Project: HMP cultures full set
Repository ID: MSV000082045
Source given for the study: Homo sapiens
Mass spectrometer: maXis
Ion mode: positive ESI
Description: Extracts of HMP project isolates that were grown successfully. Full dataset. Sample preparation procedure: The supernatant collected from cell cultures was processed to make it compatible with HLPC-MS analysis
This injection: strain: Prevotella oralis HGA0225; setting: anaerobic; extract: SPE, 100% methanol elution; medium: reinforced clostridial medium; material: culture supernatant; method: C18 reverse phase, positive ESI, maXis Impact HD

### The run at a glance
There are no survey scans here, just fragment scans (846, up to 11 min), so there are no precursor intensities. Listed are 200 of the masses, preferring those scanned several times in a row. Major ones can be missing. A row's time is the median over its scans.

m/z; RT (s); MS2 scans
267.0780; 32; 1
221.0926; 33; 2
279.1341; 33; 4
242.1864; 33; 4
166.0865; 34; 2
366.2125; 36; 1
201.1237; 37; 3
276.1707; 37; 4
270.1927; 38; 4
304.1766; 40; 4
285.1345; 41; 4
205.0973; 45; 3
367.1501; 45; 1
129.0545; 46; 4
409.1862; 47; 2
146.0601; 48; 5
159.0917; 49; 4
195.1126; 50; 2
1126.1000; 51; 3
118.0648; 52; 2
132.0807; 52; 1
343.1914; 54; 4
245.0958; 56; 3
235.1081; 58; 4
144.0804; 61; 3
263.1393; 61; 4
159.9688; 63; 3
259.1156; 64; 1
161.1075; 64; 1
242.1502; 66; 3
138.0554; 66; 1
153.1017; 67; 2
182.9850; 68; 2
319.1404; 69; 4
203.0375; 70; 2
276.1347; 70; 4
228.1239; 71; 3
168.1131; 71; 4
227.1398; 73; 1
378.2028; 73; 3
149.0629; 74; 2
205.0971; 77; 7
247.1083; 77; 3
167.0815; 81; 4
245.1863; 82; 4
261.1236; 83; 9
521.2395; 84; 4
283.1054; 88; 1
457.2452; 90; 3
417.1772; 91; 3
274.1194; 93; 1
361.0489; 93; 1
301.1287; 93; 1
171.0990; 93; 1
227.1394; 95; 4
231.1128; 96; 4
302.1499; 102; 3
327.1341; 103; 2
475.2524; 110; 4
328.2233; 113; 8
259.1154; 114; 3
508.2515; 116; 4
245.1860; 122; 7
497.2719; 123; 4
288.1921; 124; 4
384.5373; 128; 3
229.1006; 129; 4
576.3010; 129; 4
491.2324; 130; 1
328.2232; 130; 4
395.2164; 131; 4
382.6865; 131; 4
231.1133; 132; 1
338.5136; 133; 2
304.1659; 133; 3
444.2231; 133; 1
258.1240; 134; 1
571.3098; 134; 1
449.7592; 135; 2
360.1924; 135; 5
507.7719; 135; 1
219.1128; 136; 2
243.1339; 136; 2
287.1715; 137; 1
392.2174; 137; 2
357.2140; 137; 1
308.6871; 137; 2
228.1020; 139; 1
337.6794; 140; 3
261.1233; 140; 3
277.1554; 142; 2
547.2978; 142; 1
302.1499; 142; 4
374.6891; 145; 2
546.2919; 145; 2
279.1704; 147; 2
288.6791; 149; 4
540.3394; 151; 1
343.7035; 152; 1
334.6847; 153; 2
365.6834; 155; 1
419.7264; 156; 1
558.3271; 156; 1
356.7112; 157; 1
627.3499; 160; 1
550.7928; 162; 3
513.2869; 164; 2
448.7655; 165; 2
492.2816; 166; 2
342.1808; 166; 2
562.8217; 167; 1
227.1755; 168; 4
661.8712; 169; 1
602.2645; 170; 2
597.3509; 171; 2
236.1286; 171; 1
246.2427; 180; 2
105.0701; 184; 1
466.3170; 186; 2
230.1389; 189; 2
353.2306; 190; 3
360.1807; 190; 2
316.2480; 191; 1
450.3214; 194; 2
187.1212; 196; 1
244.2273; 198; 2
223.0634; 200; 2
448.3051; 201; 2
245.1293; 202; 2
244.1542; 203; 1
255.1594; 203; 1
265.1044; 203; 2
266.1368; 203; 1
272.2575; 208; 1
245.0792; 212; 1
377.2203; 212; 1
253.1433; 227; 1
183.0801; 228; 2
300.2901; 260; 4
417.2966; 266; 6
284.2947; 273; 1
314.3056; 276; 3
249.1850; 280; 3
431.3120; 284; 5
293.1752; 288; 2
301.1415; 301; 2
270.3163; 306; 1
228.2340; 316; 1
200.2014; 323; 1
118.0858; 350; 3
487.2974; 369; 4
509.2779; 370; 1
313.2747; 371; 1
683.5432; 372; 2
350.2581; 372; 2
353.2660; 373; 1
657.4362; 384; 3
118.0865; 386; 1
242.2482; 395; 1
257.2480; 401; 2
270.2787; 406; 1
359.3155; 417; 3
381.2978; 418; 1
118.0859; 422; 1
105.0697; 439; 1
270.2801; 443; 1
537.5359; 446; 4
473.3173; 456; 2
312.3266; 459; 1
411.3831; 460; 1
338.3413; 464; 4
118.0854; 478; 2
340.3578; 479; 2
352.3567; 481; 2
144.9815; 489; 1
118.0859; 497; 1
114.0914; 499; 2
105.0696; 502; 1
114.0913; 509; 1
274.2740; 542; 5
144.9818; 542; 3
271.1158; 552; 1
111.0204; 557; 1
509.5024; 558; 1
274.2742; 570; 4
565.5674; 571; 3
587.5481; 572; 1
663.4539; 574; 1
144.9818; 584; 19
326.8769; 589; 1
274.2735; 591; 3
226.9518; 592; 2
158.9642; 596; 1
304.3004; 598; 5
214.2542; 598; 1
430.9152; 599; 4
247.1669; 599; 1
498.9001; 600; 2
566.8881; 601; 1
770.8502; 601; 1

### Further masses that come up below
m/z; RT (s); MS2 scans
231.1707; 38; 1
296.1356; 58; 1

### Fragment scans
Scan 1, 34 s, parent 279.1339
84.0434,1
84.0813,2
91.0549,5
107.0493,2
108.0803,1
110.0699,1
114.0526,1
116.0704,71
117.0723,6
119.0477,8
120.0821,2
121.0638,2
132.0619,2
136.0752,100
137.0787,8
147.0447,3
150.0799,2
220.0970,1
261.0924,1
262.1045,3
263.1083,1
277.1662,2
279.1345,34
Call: [M+H]+ of tyrosyl-proline (C14H18N2O4); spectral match. Oc1ccc(CC(N)C(=O)N2CCCC2C(=O)O)cc1. Class: Organic acids and derivatives / Carboxylic acids and derivatives.
Annotated peaks: 279.1345 C14H19N2O4+ precursor | 147.0447 C9H7O2+ | 136.0752 C8H10NO+ tyrosine immonium | 121.0638 C8H9O+ | 119.0477 C8H7O+ | 116.0704 C5H10NO2+ (piece *N1CCCC1C(=O)O) | 91.0549 C7H7+ benzyl/tropylium | 84.0813 C5H10N+ | 84.0434 C4H6NO+

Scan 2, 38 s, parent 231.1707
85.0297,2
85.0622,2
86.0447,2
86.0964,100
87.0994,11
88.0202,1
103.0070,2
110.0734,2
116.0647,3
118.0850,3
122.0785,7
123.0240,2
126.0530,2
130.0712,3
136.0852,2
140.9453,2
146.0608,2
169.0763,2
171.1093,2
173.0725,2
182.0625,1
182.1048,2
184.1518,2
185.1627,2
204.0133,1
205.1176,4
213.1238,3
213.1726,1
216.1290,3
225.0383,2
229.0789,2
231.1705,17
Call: Likely ValylIsoleucine, CCC(C)C(NC(=O)C(N)C(C)C)C(=O)O or a close isomer (C11H22N2O3, [M+H]+). Confidence 0.72. Class: Carboxylic acids and derivatives. A better scan would help confirm this.
Annotated peaks: 231.1705 C11H23N2O3+ precursor | 86.0964 C5H12N+

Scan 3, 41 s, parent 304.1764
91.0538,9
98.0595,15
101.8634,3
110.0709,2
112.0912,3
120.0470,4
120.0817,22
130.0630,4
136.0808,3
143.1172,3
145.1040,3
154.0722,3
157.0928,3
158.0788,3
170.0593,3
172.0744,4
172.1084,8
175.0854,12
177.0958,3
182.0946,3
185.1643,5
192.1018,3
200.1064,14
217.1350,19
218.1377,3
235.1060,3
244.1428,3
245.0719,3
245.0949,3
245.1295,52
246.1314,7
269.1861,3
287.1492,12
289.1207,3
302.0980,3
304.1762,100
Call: Likely N=C(N)NCCCC1NC(=O)C(Cc2ccccc2)NC1=O or a close isomer (C15H21N5O2, [M+H]+). Confidence 0.76. Class: Carboxylic acids and derivatives.
Annotated peaks: 304.1762 C15H22N5O2+ precursor | 287.1492 C15H19N4O2+ | 245.1295 C14H17N2O2+ | 244.1428 C14H18N3O+ | 200.1064 C13H14NO+ | 192.1018 C11H14NO2+ | 182.0946 C13H12N+ | 175.0854 C10H11N2O+ | 172.1084 C7H14N3O2+ | 172.0744 C11H10NO+ | 170.0593 C11H8NO+ | 154.0722 C5H8N5O+ | 143.1172 C7H15N2O+ | 120.0817 C8H10N+ | 110.0709 C5H8N3+ | 98.0595 C5H8NO+ | 91.0538 C7H7+

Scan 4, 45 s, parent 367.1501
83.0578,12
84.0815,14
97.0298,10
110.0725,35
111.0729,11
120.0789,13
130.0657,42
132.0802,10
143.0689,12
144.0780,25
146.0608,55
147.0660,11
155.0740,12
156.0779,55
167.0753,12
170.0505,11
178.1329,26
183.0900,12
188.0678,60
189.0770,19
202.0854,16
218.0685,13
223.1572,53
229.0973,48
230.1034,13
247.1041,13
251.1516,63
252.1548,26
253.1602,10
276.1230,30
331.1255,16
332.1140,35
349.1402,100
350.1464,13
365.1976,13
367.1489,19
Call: Likely 1-beta-D-Glucopyranosyl-L-tryptophan, NC(Cc1cn(C2OC(CO)C(O)C(O)C2O)c2ccccc12)C(=O)O or a close isomer (C17H22N2O7, [M+H]+). A better scan would help confirm this. Confidence 0.73.
Annotated peaks: 367.1489 C17H23N2O7+ precursor | 349.1402 C17H21N2O6+ | 332.1140 C17H18NO6+ | 331.1255 C17H19N2O5+ | 276.1230 C15H18NO4+ | 251.1516 C14H21NO3+• | 229.0973 C13H13N2O2+ | 223.1572 C13H21NO2+• | 218.0685 C11H10N2O3+• | 202.0854 C12H12NO2+ | 189.0770 C11H11NO2+• | 183.0900 C12H11N2+ | 146.0608 C9H8NO+ | 143.0689 C7H11O3+ | 132.0802 C9H10N+ | 130.0657 C9H8N+ | 84.0815 C5H10N+
Possible structures for C17H22N2O7 [M+H]+ (probability): 1-beta-D-Glucopyranosyl-L-tryptophan, NC(Cc1cn(C2OC(CO)C(O)C(O)C2O)c2ccccc12)C(=O)O 0.41 | Tryptophan 2-C-mannoside, NC(Cc1c(C2OC(CO)C(O)C(O)C2O)[nH]c2ccccc12)C(=O)O 0.09 | NC(Cc1c[nH]c2ccccc12)C(=O)OC1C(O)OC(CO)C(O)C1O 0.06 | something else 0.44

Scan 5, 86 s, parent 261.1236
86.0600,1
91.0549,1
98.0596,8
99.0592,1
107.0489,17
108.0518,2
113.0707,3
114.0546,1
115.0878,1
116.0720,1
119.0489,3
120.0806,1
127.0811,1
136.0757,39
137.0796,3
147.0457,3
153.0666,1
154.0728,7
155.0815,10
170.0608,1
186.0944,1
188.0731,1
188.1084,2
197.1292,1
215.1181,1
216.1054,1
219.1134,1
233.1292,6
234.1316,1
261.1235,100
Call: [M+H]+ of C14H16N2O3. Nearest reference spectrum cyclo(tyrosyl-prolyl), O=C1C(Cc2ccc(O)cc2)N=C(O)C2CCCN12; the fit is partial, so an isomer is as likely. Compound class: Organic acids and derivatives / Carboxylic acids and derivatives.
Annotated peaks: 261.1235 C14H17N2O3+ precursor | 233.1292 C13H17N2O2+ | 155.0815 C7H11N2O2+ | 154.0728 C7H10N2O2+• | 153.0666 C7H9N2O2+ | 136.0757 C8H10NO+ | 119.0489 C8H7O+ | 114.0546 C5H8NO2+ | 113.0707 C5H9N2O+ | 107.0489 C7H7O+ | 98.0596 C5H8NO+ | 91.0549 C7H7+

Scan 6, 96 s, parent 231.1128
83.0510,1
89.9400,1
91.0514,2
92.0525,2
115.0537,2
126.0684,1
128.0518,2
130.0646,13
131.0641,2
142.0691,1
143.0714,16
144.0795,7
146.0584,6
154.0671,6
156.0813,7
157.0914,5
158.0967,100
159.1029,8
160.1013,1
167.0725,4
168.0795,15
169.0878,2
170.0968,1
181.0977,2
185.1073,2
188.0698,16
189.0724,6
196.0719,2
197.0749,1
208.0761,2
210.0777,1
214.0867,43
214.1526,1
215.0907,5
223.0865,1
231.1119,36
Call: [M+H]+, C13H14N2O2, CC1NC(C(=O)O)Cc2c1[nH]c1ccccc21, Tetrahydroharman-3-carboxylic acid [level 2] Stereochemistry is not determined. (Alkaloids and derivatives > Harmala alkaloids).
Annotated peaks: 231.1119 C13H15N2O2+ precursor | 214.0867 C13H12NO2+ | 188.0698 C11H10NO2+ | 170.0968 C12H12N+ | 168.0795 C12H10N+ | 158.0967 C11H12N+ | 146.0584 C9H8NO+ | 144.0795 C10H10N+ | 143.0714 C10H9N+• | 130.0646 C9H8N+ indolylmethyl (quinolinium)

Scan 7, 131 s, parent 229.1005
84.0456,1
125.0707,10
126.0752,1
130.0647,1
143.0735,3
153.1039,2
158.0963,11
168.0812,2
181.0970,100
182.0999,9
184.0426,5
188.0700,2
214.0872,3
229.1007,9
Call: [M+H]+ of C10H16N2O2S; a weak lead is cyclo(methionylpropyl), CSCCC1NC(=O)C2CCCN2C1=O or something close to it. Confidence 0.64. Class: Carboxylic acids and derivatives.
Annotated peaks: 229.1007 C10H17N2O2S+ precursor | 184.0426 C8H10NO2S+ | 181.0970 C9H13N2O2+ | 125.0707 C6H9N2O+

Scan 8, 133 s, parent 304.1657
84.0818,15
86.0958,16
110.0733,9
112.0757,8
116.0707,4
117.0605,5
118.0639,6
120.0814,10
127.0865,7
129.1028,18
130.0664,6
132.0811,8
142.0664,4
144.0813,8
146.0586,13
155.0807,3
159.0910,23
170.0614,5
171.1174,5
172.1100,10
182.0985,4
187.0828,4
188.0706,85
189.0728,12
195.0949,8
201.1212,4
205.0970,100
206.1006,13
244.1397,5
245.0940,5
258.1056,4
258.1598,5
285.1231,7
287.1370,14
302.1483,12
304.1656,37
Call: [M+H]+ of C16H21N3O3; a weak lead is Val-trp, CC(C)C(N)C(=O)NC(Cc1c[nH]c2ccccc12)C(=O)O or something close to it. Confidence 0.60. Class: Carboxylic acids and derivatives.
Annotated peaks: 304.1656 C16H22N3O3+ precursor | 287.1370 C16H19N2O3+ | 258.1598 C15H20N3O+ | 205.0970 C11H13N2O2+ | 188.0706 C11H10NO2+ | 171.1174 C13H15+ | 159.0910 C10H11N2+ | 146.0586 C9H8NO+ | 144.0813 C10H10N+ | 132.0811 C9H10N+ | 129.1028 C6H13N2O+ | 127.0865 C6H11N2O+ | 120.0814 C8H10N+ | 118.0639 C8H8N+ | 116.0707 C5H10NO2+ | 112.0757 C6H10NO+ | 86.0958 C5H12N+

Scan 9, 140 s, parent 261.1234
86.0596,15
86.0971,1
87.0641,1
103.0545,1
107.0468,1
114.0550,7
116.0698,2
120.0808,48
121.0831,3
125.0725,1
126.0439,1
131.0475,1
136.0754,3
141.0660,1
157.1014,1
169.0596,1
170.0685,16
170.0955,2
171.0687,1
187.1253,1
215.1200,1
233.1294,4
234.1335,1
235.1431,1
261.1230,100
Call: Level 3: C14H16N2O3 | [M+H]+ | cyclo(Phe-4-Hyp) or isomer | O=C1NC(Cc2ccccc2)C(=O)N2CC(O)CC12. Compound class: Organic acids and derivatives > Carboxylic acids and derivatives.
Annotated peaks: 261.1230 C14H17N2O3+ precursor | 233.1294 C13H17N2O2+ | 170.0685 C7H10N2O3+• | 131.0475 C9H7O+ | 120.0808 C8H10N+ | 114.0550 C5H8NO2+ | 103.0545 C8H7+

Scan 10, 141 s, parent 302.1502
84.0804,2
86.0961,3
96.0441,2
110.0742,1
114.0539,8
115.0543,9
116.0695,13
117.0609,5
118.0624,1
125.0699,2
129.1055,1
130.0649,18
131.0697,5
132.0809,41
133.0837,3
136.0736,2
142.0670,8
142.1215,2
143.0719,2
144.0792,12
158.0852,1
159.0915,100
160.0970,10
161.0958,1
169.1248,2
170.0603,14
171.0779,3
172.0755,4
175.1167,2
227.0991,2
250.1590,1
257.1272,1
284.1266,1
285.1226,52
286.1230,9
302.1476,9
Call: Formula C16H19N3O3, ion [M+H]+. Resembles trp-pro (NC(Cc1c[nH]c2ccccc12)C(=O)N1CCCC1C(=O)O) but not peak for peak; possibly an isomer. Class: Organic acids and derivatives > Carboxylic acids and derivatives.
Annotated peaks: 302.1476 C16H20N3O3+ precursor | 285.1226 C16H17N2O3+ | 257.1272 C15H17N2O2+ | 170.0603 C11H8NO+ | 159.0915 C10H11N2+ | 144.0792 C10H10N+ | 132.0809 C9H10N+

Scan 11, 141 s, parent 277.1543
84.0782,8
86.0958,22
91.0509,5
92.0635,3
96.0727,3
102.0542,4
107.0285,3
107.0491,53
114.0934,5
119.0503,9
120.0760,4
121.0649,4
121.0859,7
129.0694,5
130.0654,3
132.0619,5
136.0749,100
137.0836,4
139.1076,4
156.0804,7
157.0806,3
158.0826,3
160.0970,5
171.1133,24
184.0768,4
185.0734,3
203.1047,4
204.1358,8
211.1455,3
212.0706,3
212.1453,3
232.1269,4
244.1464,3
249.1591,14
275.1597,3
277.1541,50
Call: Level 3: C15H20N2O3 | [M+H]+ | Cyclo(Tyr-Leu) or isomer | CC(C)CC1NC(=O)C(Cc2ccc(O)cc2)NC1=O. (Carboxylic acids and derivatives).
Annotated peaks: 277.1541 C15H21N2O3+ precursor | 249.1591 C14H21N2O2+ | 171.1133 C8H15N2O2+ | 136.0749 C8H10NO+ | 121.0649 C8H9O+ | 107.0491 C7H7O+ | 91.0509 C2H7N2O2+ | 86.0958 C5H12N+

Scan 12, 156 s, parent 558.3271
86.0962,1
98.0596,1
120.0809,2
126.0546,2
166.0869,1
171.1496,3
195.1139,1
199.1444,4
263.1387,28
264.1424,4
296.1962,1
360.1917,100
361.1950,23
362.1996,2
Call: Likely CC(C)C(N)C(=O)NC(C(=O)N1CCCC1C(=O)N1CCCC1C(=O)NC(Cc1ccccc1)C(=O)O)C(C)C or a close isomer (C29H43N5O6, [M+H]+). Confidence 0.78. Class: Polypeptides.
Annotated peaks: 360.1917 C19H26N3O4+ | 263.1387 C14H19N2O3+ | 199.1444 C10H19N2O2+

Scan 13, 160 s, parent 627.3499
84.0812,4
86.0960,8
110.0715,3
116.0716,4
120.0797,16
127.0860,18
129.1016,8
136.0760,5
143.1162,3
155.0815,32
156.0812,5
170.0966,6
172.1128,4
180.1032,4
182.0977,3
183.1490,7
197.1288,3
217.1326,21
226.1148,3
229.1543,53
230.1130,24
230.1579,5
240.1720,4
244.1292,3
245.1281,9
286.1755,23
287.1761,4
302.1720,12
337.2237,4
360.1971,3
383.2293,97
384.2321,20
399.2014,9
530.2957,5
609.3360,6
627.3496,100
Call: [M+H]+ of C32H46N6O7; a weak lead is Isoleucine, L-prolyl-phenylalanyl-prolylglycyl-prolyl-, CCC(C)C(NC(=O)C1CCCN1C(=O)CNC(=O)C1CCCN1C(=O)C(Cc1ccccc1)NC(=O)C1CCCN1)C(=O)O or something close to it. Confidence 0.69. Class: Polypeptides.
Annotated peaks: 627.3496 C32H47N6O7+ precursor | 609.3360 C32H45N6O6+ | 530.2957 C27H40N5O6+ | 399.2014 C21H27N4O4+ | 286.1755 C13H24N3O4+ | 245.1281 C14H17N2O2+ | 230.1130 C9H16N3O4+ | 229.1543 C11H21N2O3+ | 217.1326 C13H17N2O+ | 183.1490 C10H19N2O+ | 170.0966 C12H12N+ | 156.0812 C11H10N+ | 155.0815 C7H11N2O2+ | 136.0760 C8H10NO+ | 129.1016 C6H13N2O+ | 127.0860 C6H11N2O+ | 120.0797 C8H10N+ | 86.0960 C5H12N+ | 84.0812 C5H10N+

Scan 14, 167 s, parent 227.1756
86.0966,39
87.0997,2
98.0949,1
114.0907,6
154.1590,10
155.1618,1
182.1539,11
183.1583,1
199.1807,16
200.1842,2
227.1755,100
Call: [M+H]+ of C12H22N2O2; a weak lead is Cyclo(L-leucyl-leucyl), CC(C)CC1NC(=O)C(CC(C)C)NC1=O or something close to it. Confidence 0.52. Class: Carboxylic acids and derivatives.
Annotated peaks: 227.1755 C12H23N2O2+ precursor | 199.1807 C11H23N2O+ | 182.1539 C11H20NO+ | 154.1590 C10H20N+ | 114.0907 C6H12NO+ | 86.0966 C5H12N+

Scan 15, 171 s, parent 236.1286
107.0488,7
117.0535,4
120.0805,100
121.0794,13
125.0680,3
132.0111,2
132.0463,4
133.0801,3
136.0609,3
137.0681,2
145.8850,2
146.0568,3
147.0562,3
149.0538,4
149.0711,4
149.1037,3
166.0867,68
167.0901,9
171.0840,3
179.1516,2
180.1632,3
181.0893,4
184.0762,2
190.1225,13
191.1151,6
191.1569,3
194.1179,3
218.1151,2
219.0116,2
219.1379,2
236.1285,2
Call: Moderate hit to Phe-C4:0, CCCC(=O)NC(Cc1ccccc1)C(=O)O; C13H17NO3 as [M+H]+. The formula is firmer than the structure.
Annotated peaks: 236.1285 C13H18NO3+ precursor | 190.1225 C12H16NO+ | 166.0867 C9H12NO2+ | 120.0805 C8H10N+ | 107.0488 C7H7O+

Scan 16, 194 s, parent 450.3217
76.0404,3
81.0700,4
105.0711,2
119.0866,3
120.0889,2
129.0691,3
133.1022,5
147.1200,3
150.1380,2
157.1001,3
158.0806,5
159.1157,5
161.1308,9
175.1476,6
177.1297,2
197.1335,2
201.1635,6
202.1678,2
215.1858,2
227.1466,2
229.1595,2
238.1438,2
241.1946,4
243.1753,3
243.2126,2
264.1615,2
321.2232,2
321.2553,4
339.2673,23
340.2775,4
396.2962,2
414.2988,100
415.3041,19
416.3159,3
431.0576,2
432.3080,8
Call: Tentative: Glycoursodeoxycholic acid (C26H43NO5, [M+H]+), CC(CCC(=O)NCC(=O)O)C1CCC2C3C(O)CC4CC(O)CCC4(C)C3CCC12C, or a close isomer. The spectrum does not separate it from Glycohyodeoxycholic acid (CC(CCC(=O)NCC(=O)O)C1CCC2C3CC(O)C4CC(O)CCC4(C)C3CCC12C). Compound class: Lipids and lipid-like molecules > Steroids and steroid derivatives.
Annotated peaks: 432.3080 C26H42NO4+ | 414.2988 C26H40NO3+ | 339.2673 C24H35O+ | 321.2553 C24H33+ | 238.1438 C13H20NO3+ | 201.1635 C15H21+ | 175.1476 C13H19+ | 161.1308 C12H17+ | 158.0806 C7H12NO3+

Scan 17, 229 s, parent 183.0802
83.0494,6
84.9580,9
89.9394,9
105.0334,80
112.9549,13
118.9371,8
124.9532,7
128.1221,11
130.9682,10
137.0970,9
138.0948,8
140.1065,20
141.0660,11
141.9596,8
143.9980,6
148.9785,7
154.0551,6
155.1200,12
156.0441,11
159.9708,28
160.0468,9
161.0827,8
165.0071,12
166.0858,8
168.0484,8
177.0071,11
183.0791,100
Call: Tentatively Benzophenone, O=C(c1ccccc1)c1ccccc1 (C13H10O, [M+H]+).

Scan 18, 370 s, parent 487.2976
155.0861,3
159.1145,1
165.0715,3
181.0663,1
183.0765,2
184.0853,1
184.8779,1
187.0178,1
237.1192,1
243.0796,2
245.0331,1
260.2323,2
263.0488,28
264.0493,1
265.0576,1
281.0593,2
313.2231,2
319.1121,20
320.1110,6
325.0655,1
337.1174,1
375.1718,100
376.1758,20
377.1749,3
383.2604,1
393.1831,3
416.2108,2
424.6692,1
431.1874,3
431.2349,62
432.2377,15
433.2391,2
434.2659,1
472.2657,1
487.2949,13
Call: Tentatively CC(C)(C)c1cc2c(c(C(C)(C)C)c1)OP(=O)(O)Oc1c(cc(C(C)(C)C)cc1C(C)(C)C)C2 (C29H43O4P, [M+H]+). Confidence 0.56. Class: Organic phosphoric acids and derivatives.
Annotated peaks: 487.2949 C29H44O4P+ precursor | 431.2349 C25H36O4P+ | 375.1718 C21H28O4P+
Possible structures for C29H43O4P [M+H]+ (probability): CC(C)(C)c1cc2c(c(C(C)(C)C)c1)OP(=O)(O)Oc1c(cc(C(C)(C)C)cc1C(C)(C)C)C2 0.56 | COP1(=O)Oc2c(cc(C(C)(C)C)cc2C(C)(C)C)-c2cc(C(C)(C)C)cc(C(C)(C)C)c2O1 0.03 | CC(C)(C)c1cc(C(C)(C)C)c2cc1Cc1cc(c(C(C)(C)C)cc1C(C)(C)C)OP(=O)(O)O2 0.03 | something else 0.38

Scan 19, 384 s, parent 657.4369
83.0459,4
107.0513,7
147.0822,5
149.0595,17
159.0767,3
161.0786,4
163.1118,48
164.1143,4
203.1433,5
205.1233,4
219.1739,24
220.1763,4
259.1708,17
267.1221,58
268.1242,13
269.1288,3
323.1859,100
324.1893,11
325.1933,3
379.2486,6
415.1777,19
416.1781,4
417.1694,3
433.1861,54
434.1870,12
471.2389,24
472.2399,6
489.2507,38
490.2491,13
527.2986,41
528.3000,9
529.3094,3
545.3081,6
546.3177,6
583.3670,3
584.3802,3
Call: Tentatively CC(C)(C)c1cc(CCC(=O)OCC(CO)(CO)COC(=O)CCc2cc(C(C)(C)C)c(O)c(C(C)(C)C)c2)cc(C(C)(C)C)c1O (C39H60O8, [M+H]+). Confidence 0.63. Class: Benzene and substituted derivatives.
Annotated peaks: 545.3081 C31H45O8+ | 527.2986 C31H43O7+ | 489.2507 C27H37O8+ | 471.2389 C27H35O7+ | 433.1861 C23H29O8+ | 379.2486 C22H35O5+ | 323.1859 C18H27O5+ | 267.1221 C14H19O5+ | 219.1739 C15H23O+ | 203.1433 C14H19O+ | 163.1118 C11H15O+ | 149.0595 C9H9O2+
Possible structures for C39H60O8 [M+H]+ (probability): CC(C)(C)c1cc(CCC(=O)OCC(CO)(CO)COC(=O)CCc2cc(C(C)(C)C)c(O)c(C(C)(C)C)c2)cc(C(C)(C)C)c1O 0.63 | CC(C)(C)c1cc(CCC(=O)OCC(C)(COC(=O)CCc2cc(C(C)(C)C)c(O)c(C(C)(C)C)c2)C(O)O)cc(C(C)(C)C)c1O 0.07 | something else 0.30

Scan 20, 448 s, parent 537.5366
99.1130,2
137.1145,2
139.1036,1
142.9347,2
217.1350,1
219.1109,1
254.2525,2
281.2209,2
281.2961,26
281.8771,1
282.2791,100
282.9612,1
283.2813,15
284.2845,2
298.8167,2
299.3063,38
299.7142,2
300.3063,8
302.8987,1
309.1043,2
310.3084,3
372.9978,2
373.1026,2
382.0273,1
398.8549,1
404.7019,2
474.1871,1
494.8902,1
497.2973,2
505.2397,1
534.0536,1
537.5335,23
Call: [M+H]+ of C34H68N2O2; a weak lead is N-[2-(hexadecanoylamino)ethyl]hexadecanamide, CCCCCCCCCCCCCCCC(=O)NCCNC(=O)CCCCCCCCCCCCCCC or something close to it. Confidence 0.67. Class: Fatty Acyls.
Annotated peaks: 537.5335 C34H69N2O2+ precursor | 299.3063 C18H39N2O+ | 282.2791 C18H36NO+ | 281.2961 C18H37N2+

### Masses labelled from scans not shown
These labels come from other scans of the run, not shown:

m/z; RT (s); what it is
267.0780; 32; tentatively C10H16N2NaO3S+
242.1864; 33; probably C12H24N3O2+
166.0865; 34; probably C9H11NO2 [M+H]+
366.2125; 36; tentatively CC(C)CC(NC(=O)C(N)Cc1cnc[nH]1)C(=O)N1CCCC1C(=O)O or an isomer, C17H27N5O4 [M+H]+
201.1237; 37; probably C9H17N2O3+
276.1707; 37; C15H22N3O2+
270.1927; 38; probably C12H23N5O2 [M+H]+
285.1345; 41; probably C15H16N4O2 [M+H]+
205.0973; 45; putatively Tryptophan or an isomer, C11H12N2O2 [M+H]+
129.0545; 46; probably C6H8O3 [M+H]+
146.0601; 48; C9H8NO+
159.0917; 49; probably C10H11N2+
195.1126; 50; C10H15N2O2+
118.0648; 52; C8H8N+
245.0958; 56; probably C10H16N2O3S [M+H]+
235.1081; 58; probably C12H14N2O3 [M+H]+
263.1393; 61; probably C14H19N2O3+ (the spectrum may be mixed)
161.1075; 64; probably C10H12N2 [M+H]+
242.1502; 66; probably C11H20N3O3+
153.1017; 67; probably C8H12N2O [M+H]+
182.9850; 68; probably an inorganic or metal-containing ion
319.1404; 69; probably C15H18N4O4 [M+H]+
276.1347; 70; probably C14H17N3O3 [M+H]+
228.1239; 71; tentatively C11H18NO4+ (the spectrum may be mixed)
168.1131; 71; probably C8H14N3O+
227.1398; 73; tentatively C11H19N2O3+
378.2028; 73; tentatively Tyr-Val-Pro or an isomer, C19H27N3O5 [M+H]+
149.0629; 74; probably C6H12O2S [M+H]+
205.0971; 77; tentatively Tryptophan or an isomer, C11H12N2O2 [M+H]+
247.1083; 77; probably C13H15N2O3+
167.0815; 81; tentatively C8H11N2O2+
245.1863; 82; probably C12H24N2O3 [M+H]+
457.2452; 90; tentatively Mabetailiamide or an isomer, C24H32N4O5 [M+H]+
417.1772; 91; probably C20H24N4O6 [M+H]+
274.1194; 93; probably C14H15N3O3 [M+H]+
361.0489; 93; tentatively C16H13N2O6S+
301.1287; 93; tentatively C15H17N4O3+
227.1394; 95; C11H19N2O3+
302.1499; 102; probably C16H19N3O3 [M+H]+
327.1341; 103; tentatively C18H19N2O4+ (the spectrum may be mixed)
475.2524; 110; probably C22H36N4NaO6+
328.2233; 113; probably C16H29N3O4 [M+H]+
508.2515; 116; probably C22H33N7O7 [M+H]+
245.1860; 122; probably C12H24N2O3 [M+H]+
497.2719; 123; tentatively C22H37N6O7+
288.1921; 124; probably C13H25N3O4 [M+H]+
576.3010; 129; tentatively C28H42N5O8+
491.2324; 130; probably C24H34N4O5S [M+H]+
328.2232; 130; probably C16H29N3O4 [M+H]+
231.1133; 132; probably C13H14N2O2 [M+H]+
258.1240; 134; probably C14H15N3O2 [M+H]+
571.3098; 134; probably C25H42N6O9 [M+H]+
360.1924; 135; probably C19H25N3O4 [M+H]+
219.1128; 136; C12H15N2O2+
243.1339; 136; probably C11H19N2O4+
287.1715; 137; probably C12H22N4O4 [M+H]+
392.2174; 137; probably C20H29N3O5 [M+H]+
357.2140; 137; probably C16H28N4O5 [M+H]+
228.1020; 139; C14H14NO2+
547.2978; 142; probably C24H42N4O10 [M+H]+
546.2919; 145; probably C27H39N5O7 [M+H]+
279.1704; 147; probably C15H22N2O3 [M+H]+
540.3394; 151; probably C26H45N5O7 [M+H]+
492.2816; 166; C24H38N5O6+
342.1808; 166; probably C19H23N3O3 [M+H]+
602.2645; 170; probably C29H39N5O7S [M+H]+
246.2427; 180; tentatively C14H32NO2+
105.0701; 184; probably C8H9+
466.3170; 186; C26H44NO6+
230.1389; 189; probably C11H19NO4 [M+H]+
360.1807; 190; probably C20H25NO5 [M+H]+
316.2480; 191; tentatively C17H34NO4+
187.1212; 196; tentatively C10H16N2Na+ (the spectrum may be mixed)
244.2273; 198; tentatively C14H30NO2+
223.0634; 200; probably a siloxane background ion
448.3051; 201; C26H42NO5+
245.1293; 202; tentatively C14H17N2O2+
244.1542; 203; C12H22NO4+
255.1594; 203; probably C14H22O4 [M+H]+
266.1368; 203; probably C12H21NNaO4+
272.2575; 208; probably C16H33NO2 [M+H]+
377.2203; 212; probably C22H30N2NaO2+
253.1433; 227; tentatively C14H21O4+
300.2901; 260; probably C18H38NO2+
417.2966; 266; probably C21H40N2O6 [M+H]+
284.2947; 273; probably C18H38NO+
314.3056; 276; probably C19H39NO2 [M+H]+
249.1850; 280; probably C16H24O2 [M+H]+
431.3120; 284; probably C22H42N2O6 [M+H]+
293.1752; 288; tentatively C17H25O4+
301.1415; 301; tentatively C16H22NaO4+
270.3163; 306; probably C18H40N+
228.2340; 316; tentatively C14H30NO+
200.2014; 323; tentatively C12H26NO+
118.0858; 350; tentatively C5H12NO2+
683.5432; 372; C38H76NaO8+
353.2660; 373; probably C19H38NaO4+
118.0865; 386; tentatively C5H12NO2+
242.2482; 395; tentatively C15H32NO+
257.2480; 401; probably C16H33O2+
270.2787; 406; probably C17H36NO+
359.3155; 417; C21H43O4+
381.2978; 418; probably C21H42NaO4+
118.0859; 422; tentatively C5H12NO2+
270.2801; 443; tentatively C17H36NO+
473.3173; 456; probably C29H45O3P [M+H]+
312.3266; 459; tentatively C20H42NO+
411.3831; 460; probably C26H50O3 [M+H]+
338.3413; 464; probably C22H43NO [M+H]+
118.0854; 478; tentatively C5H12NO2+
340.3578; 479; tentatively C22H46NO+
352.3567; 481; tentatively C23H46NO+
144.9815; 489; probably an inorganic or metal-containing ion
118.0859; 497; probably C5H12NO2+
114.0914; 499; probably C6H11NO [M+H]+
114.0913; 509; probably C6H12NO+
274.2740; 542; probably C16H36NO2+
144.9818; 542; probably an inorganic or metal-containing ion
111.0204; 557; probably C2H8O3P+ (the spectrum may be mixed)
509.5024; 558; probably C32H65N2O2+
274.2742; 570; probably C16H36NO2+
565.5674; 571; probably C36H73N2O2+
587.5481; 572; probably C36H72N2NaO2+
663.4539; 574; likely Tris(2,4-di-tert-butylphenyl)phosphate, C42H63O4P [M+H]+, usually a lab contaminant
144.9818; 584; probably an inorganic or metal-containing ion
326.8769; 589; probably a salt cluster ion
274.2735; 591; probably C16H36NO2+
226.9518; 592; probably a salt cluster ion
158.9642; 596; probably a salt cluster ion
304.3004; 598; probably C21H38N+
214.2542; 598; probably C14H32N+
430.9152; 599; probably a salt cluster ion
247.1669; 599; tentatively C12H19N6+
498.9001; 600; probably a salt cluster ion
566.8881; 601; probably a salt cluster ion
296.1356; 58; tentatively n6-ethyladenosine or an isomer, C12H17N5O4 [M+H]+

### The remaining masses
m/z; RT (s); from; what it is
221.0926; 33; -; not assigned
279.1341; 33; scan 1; putatively tyrosyl-proline, C14H18N2O4 [M+H]+
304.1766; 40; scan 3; likely N=C(N)NCCCC1NC(=O)C(Cc2ccccc2)NC1=O or an isomer, C15H21N5O2 [M+H]+
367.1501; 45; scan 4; likely 1-beta-D-Glucopyranosyl-L-tryptophan or an isomer, C17H22N2O7 [M+H]+
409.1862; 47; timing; probably [2M+H]+ of the molecule that gives 205.0973 (putatively Tryptophan or an isomer)
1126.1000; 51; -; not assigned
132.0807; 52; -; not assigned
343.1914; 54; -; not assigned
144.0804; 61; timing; probably [M+H-NH3]+ of the molecule that gives 161.1075 (C10H12N2)
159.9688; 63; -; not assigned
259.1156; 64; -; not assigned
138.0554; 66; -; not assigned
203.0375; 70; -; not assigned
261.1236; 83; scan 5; tentatively cyclo(tyrosyl-prolyl) or an isomer, C14H16N2O3 [M+H]+
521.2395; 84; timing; probably [2M+H]+ of the molecule that gives 261.1236 (tentatively cyclo(tyrosyl-prolyl) or an isomer)
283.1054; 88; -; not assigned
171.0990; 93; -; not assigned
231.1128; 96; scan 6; putatively Tetrahydroharman-3-carboxylic acid, C13H14N2O2 [M+H]+
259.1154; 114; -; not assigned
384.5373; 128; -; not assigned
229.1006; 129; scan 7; tentatively cyclo(methionylpropyl) or an isomer, C10H16N2O2S [M+H]+
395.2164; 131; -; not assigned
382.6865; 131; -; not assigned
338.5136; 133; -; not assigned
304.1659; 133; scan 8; tentatively Val-trp or an isomer, C16H21N3O3 [M+H]+
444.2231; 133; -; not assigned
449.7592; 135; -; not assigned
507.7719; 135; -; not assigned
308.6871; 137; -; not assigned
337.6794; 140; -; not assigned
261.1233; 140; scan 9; tentatively cyclo(Phe-4-Hyp) or an isomer, C14H16N2O3 [M+H]+
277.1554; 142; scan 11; tentatively Cyclo(Tyr-Leu) or an isomer, C15H20N2O3 [M+H]+
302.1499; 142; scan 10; tentatively trp-pro or an isomer, C16H19N3O3 [M+H]+
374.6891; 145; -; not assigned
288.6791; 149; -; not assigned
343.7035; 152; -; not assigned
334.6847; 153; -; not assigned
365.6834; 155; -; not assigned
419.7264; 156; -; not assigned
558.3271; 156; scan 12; likely CC(C)C(N)C(=O)NC(C(=O)N1CCCC1C(=O)N1CCCC1C(=O)NC(Cc1ccccc1)C(=O)O)C(C)C or an isomer, C29H43N5O6 [M+H]+
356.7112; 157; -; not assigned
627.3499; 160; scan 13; tentatively Isoleucine, L-prolyl-phenylalanyl-prolylglycyl-prolyl- or an isomer, C32H46N6O7 [M+H]+
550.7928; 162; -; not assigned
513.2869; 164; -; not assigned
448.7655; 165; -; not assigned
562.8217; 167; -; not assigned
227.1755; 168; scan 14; tentatively Cyclo(L-leucyl-leucyl) or an isomer, C12H22N2O2 [M+H]+
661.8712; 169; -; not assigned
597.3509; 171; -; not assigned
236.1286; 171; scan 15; tentatively Phe-C4:0 or an isomer, C13H17NO3 [M+H]+
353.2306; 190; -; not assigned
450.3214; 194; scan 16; tentatively Glycoursodeoxycholic acid or an isomer, C26H43NO5 [M+H]+
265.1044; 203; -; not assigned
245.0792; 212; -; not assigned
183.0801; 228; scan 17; tentatively Benzophenone, C13H10O [M+H]+, usually a lab contaminant
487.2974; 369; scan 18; tentatively CC(C)(C)c1cc2c(c(C(C)(C)C)c1)OP(=O)(O)Oc1c(cc(C(C)(C)C)cc1C(C)(C)C)C2, C29H43O4P [M+H]+, usually a lab contaminant
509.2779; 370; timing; probably [M+Na]+ of the molecule that gives 487.2974 (C29H43O4P), usually a lab contaminant
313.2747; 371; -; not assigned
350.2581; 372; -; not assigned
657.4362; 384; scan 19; tentatively CC(C)(C)c1cc(CCC(=O)OCC(CO)(CO)COC(=O)CCc2cc(C(C)(C)C)c(O)c(C(C)(C)C)c2)cc(C(C)(C)C)c1O, C39H60O8 [M+H]+, usually a lab contaminant
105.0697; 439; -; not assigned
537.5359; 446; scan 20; tentatively N-[2-(hexadecanoylamino)ethyl]hexadecanamide or an isomer, C34H68N2O2 [M+H]+, usually a lab contaminant
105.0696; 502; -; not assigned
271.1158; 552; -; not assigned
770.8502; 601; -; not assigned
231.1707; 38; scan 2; likely ValylIsoleucine or an isomer, C11H22N2O3 [M+H]+

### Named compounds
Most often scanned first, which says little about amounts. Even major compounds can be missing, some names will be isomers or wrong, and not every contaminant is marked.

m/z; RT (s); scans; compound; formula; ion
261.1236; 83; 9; tentatively cyclo(tyrosyl-prolyl) or an isomer; C14H16N2O3; [M+H]+
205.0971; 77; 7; tentatively Tryptophan or an isomer; C11H12N2O2; [M+H]+
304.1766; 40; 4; likely N=C(N)NCCCC1NC(=O)C(Cc2ccccc2)NC1=O or an isomer; C15H21N5O2; [M+H]+
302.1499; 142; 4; tentatively trp-pro or an isomer; C16H19N3O3; [M+H]+
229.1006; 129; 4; tentatively cyclo(methionylpropyl) or an isomer; C10H16N2O2S; [M+H]+
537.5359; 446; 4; tentatively N-[2-(hexadecanoylamino)ethyl]hexadecanamide or an isomer, usually a lab contaminant; C34H68N2O2; [M+H]+
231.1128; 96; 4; putatively Tetrahydroharman-3-carboxylic acid; C13H14N2O2; [M+H]+
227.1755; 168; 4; tentatively Cyclo(L-leucyl-leucyl) or an isomer; C12H22N2O2; [M+H]+
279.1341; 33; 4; putatively tyrosyl-proline; C14H18N2O4; [M+H]+
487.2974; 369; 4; tentatively CC(C)(C)c1cc2c(c(C(C)(C)C)c1)OP(=O)(O)Oc1c(cc(C(C)(C)C)cc1C(C)(C)C)C2, usually a lab contaminant; C29H43O4P; [M+H]+
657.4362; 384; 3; tentatively CC(C)(C)c1cc(CCC(=O)OCC(CO)(CO)COC(=O)CCc2cc(C(C)(C)C)c(O)c(C(C)(C)C)c2)cc(C(C)(C)C)c1O, usually a lab contaminant; C39H60O8; [M+H]+
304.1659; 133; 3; tentatively Val-trp or an isomer; C16H21N3O3; [M+H]+
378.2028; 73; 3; tentatively Tyr-Val-Pro or an isomer; C19H27N3O5; [M+H]+
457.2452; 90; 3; tentatively Mabetailiamide or an isomer; C24H32N4O5; [M+H]+
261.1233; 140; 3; tentatively cyclo(Phe-4-Hyp) or an isomer; C14H16N2O3; [M+H]+
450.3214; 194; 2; tentatively Glycoursodeoxycholic acid or an isomer; C26H43NO5; [M+H]+
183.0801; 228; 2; tentatively Benzophenone, usually a lab contaminant; C13H10O; [M+H]+
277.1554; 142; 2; tentatively Cyclo(Tyr-Leu) or an isomer; C15H20N2O3; [M+H]+
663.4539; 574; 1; likely Tris(2,4-di-tert-butylphenyl)phosphate, usually a lab contaminant; C42H63O4P; [M+H]+
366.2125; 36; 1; tentatively CC(C)CC(NC(=O)C(N)Cc1cnc[nH]1)C(=O)N1CCCC1C(=O)O or an isomer; C17H27N5O4; [M+H]+
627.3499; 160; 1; tentatively Isoleucine, L-prolyl-phenylalanyl-prolylglycyl-prolyl- or an isomer; C32H46N6O7; [M+H]+
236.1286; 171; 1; tentatively Phe-C4:0 or an isomer; C13H17NO3; [M+H]+
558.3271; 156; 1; likely CC(C)C(N)C(=O)NC(C(=O)N1CCCC1C(=O)N1CCCC1C(=O)NC(Cc1ccccc1)C(=O)O)C(C)C or an isomer; C29H43N5O6; [M+H]+
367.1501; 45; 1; likely 1-beta-D-Glucopyranosyl-L-tryptophan or an isomer; C17H22N2O7; [M+H]+
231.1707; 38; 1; likely ValylIsoleucine or an isomer; C11H22N2O3; [M+H]+
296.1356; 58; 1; tentatively n6-ethyladenosine or an isomer; C12H17N5O4; [M+H]+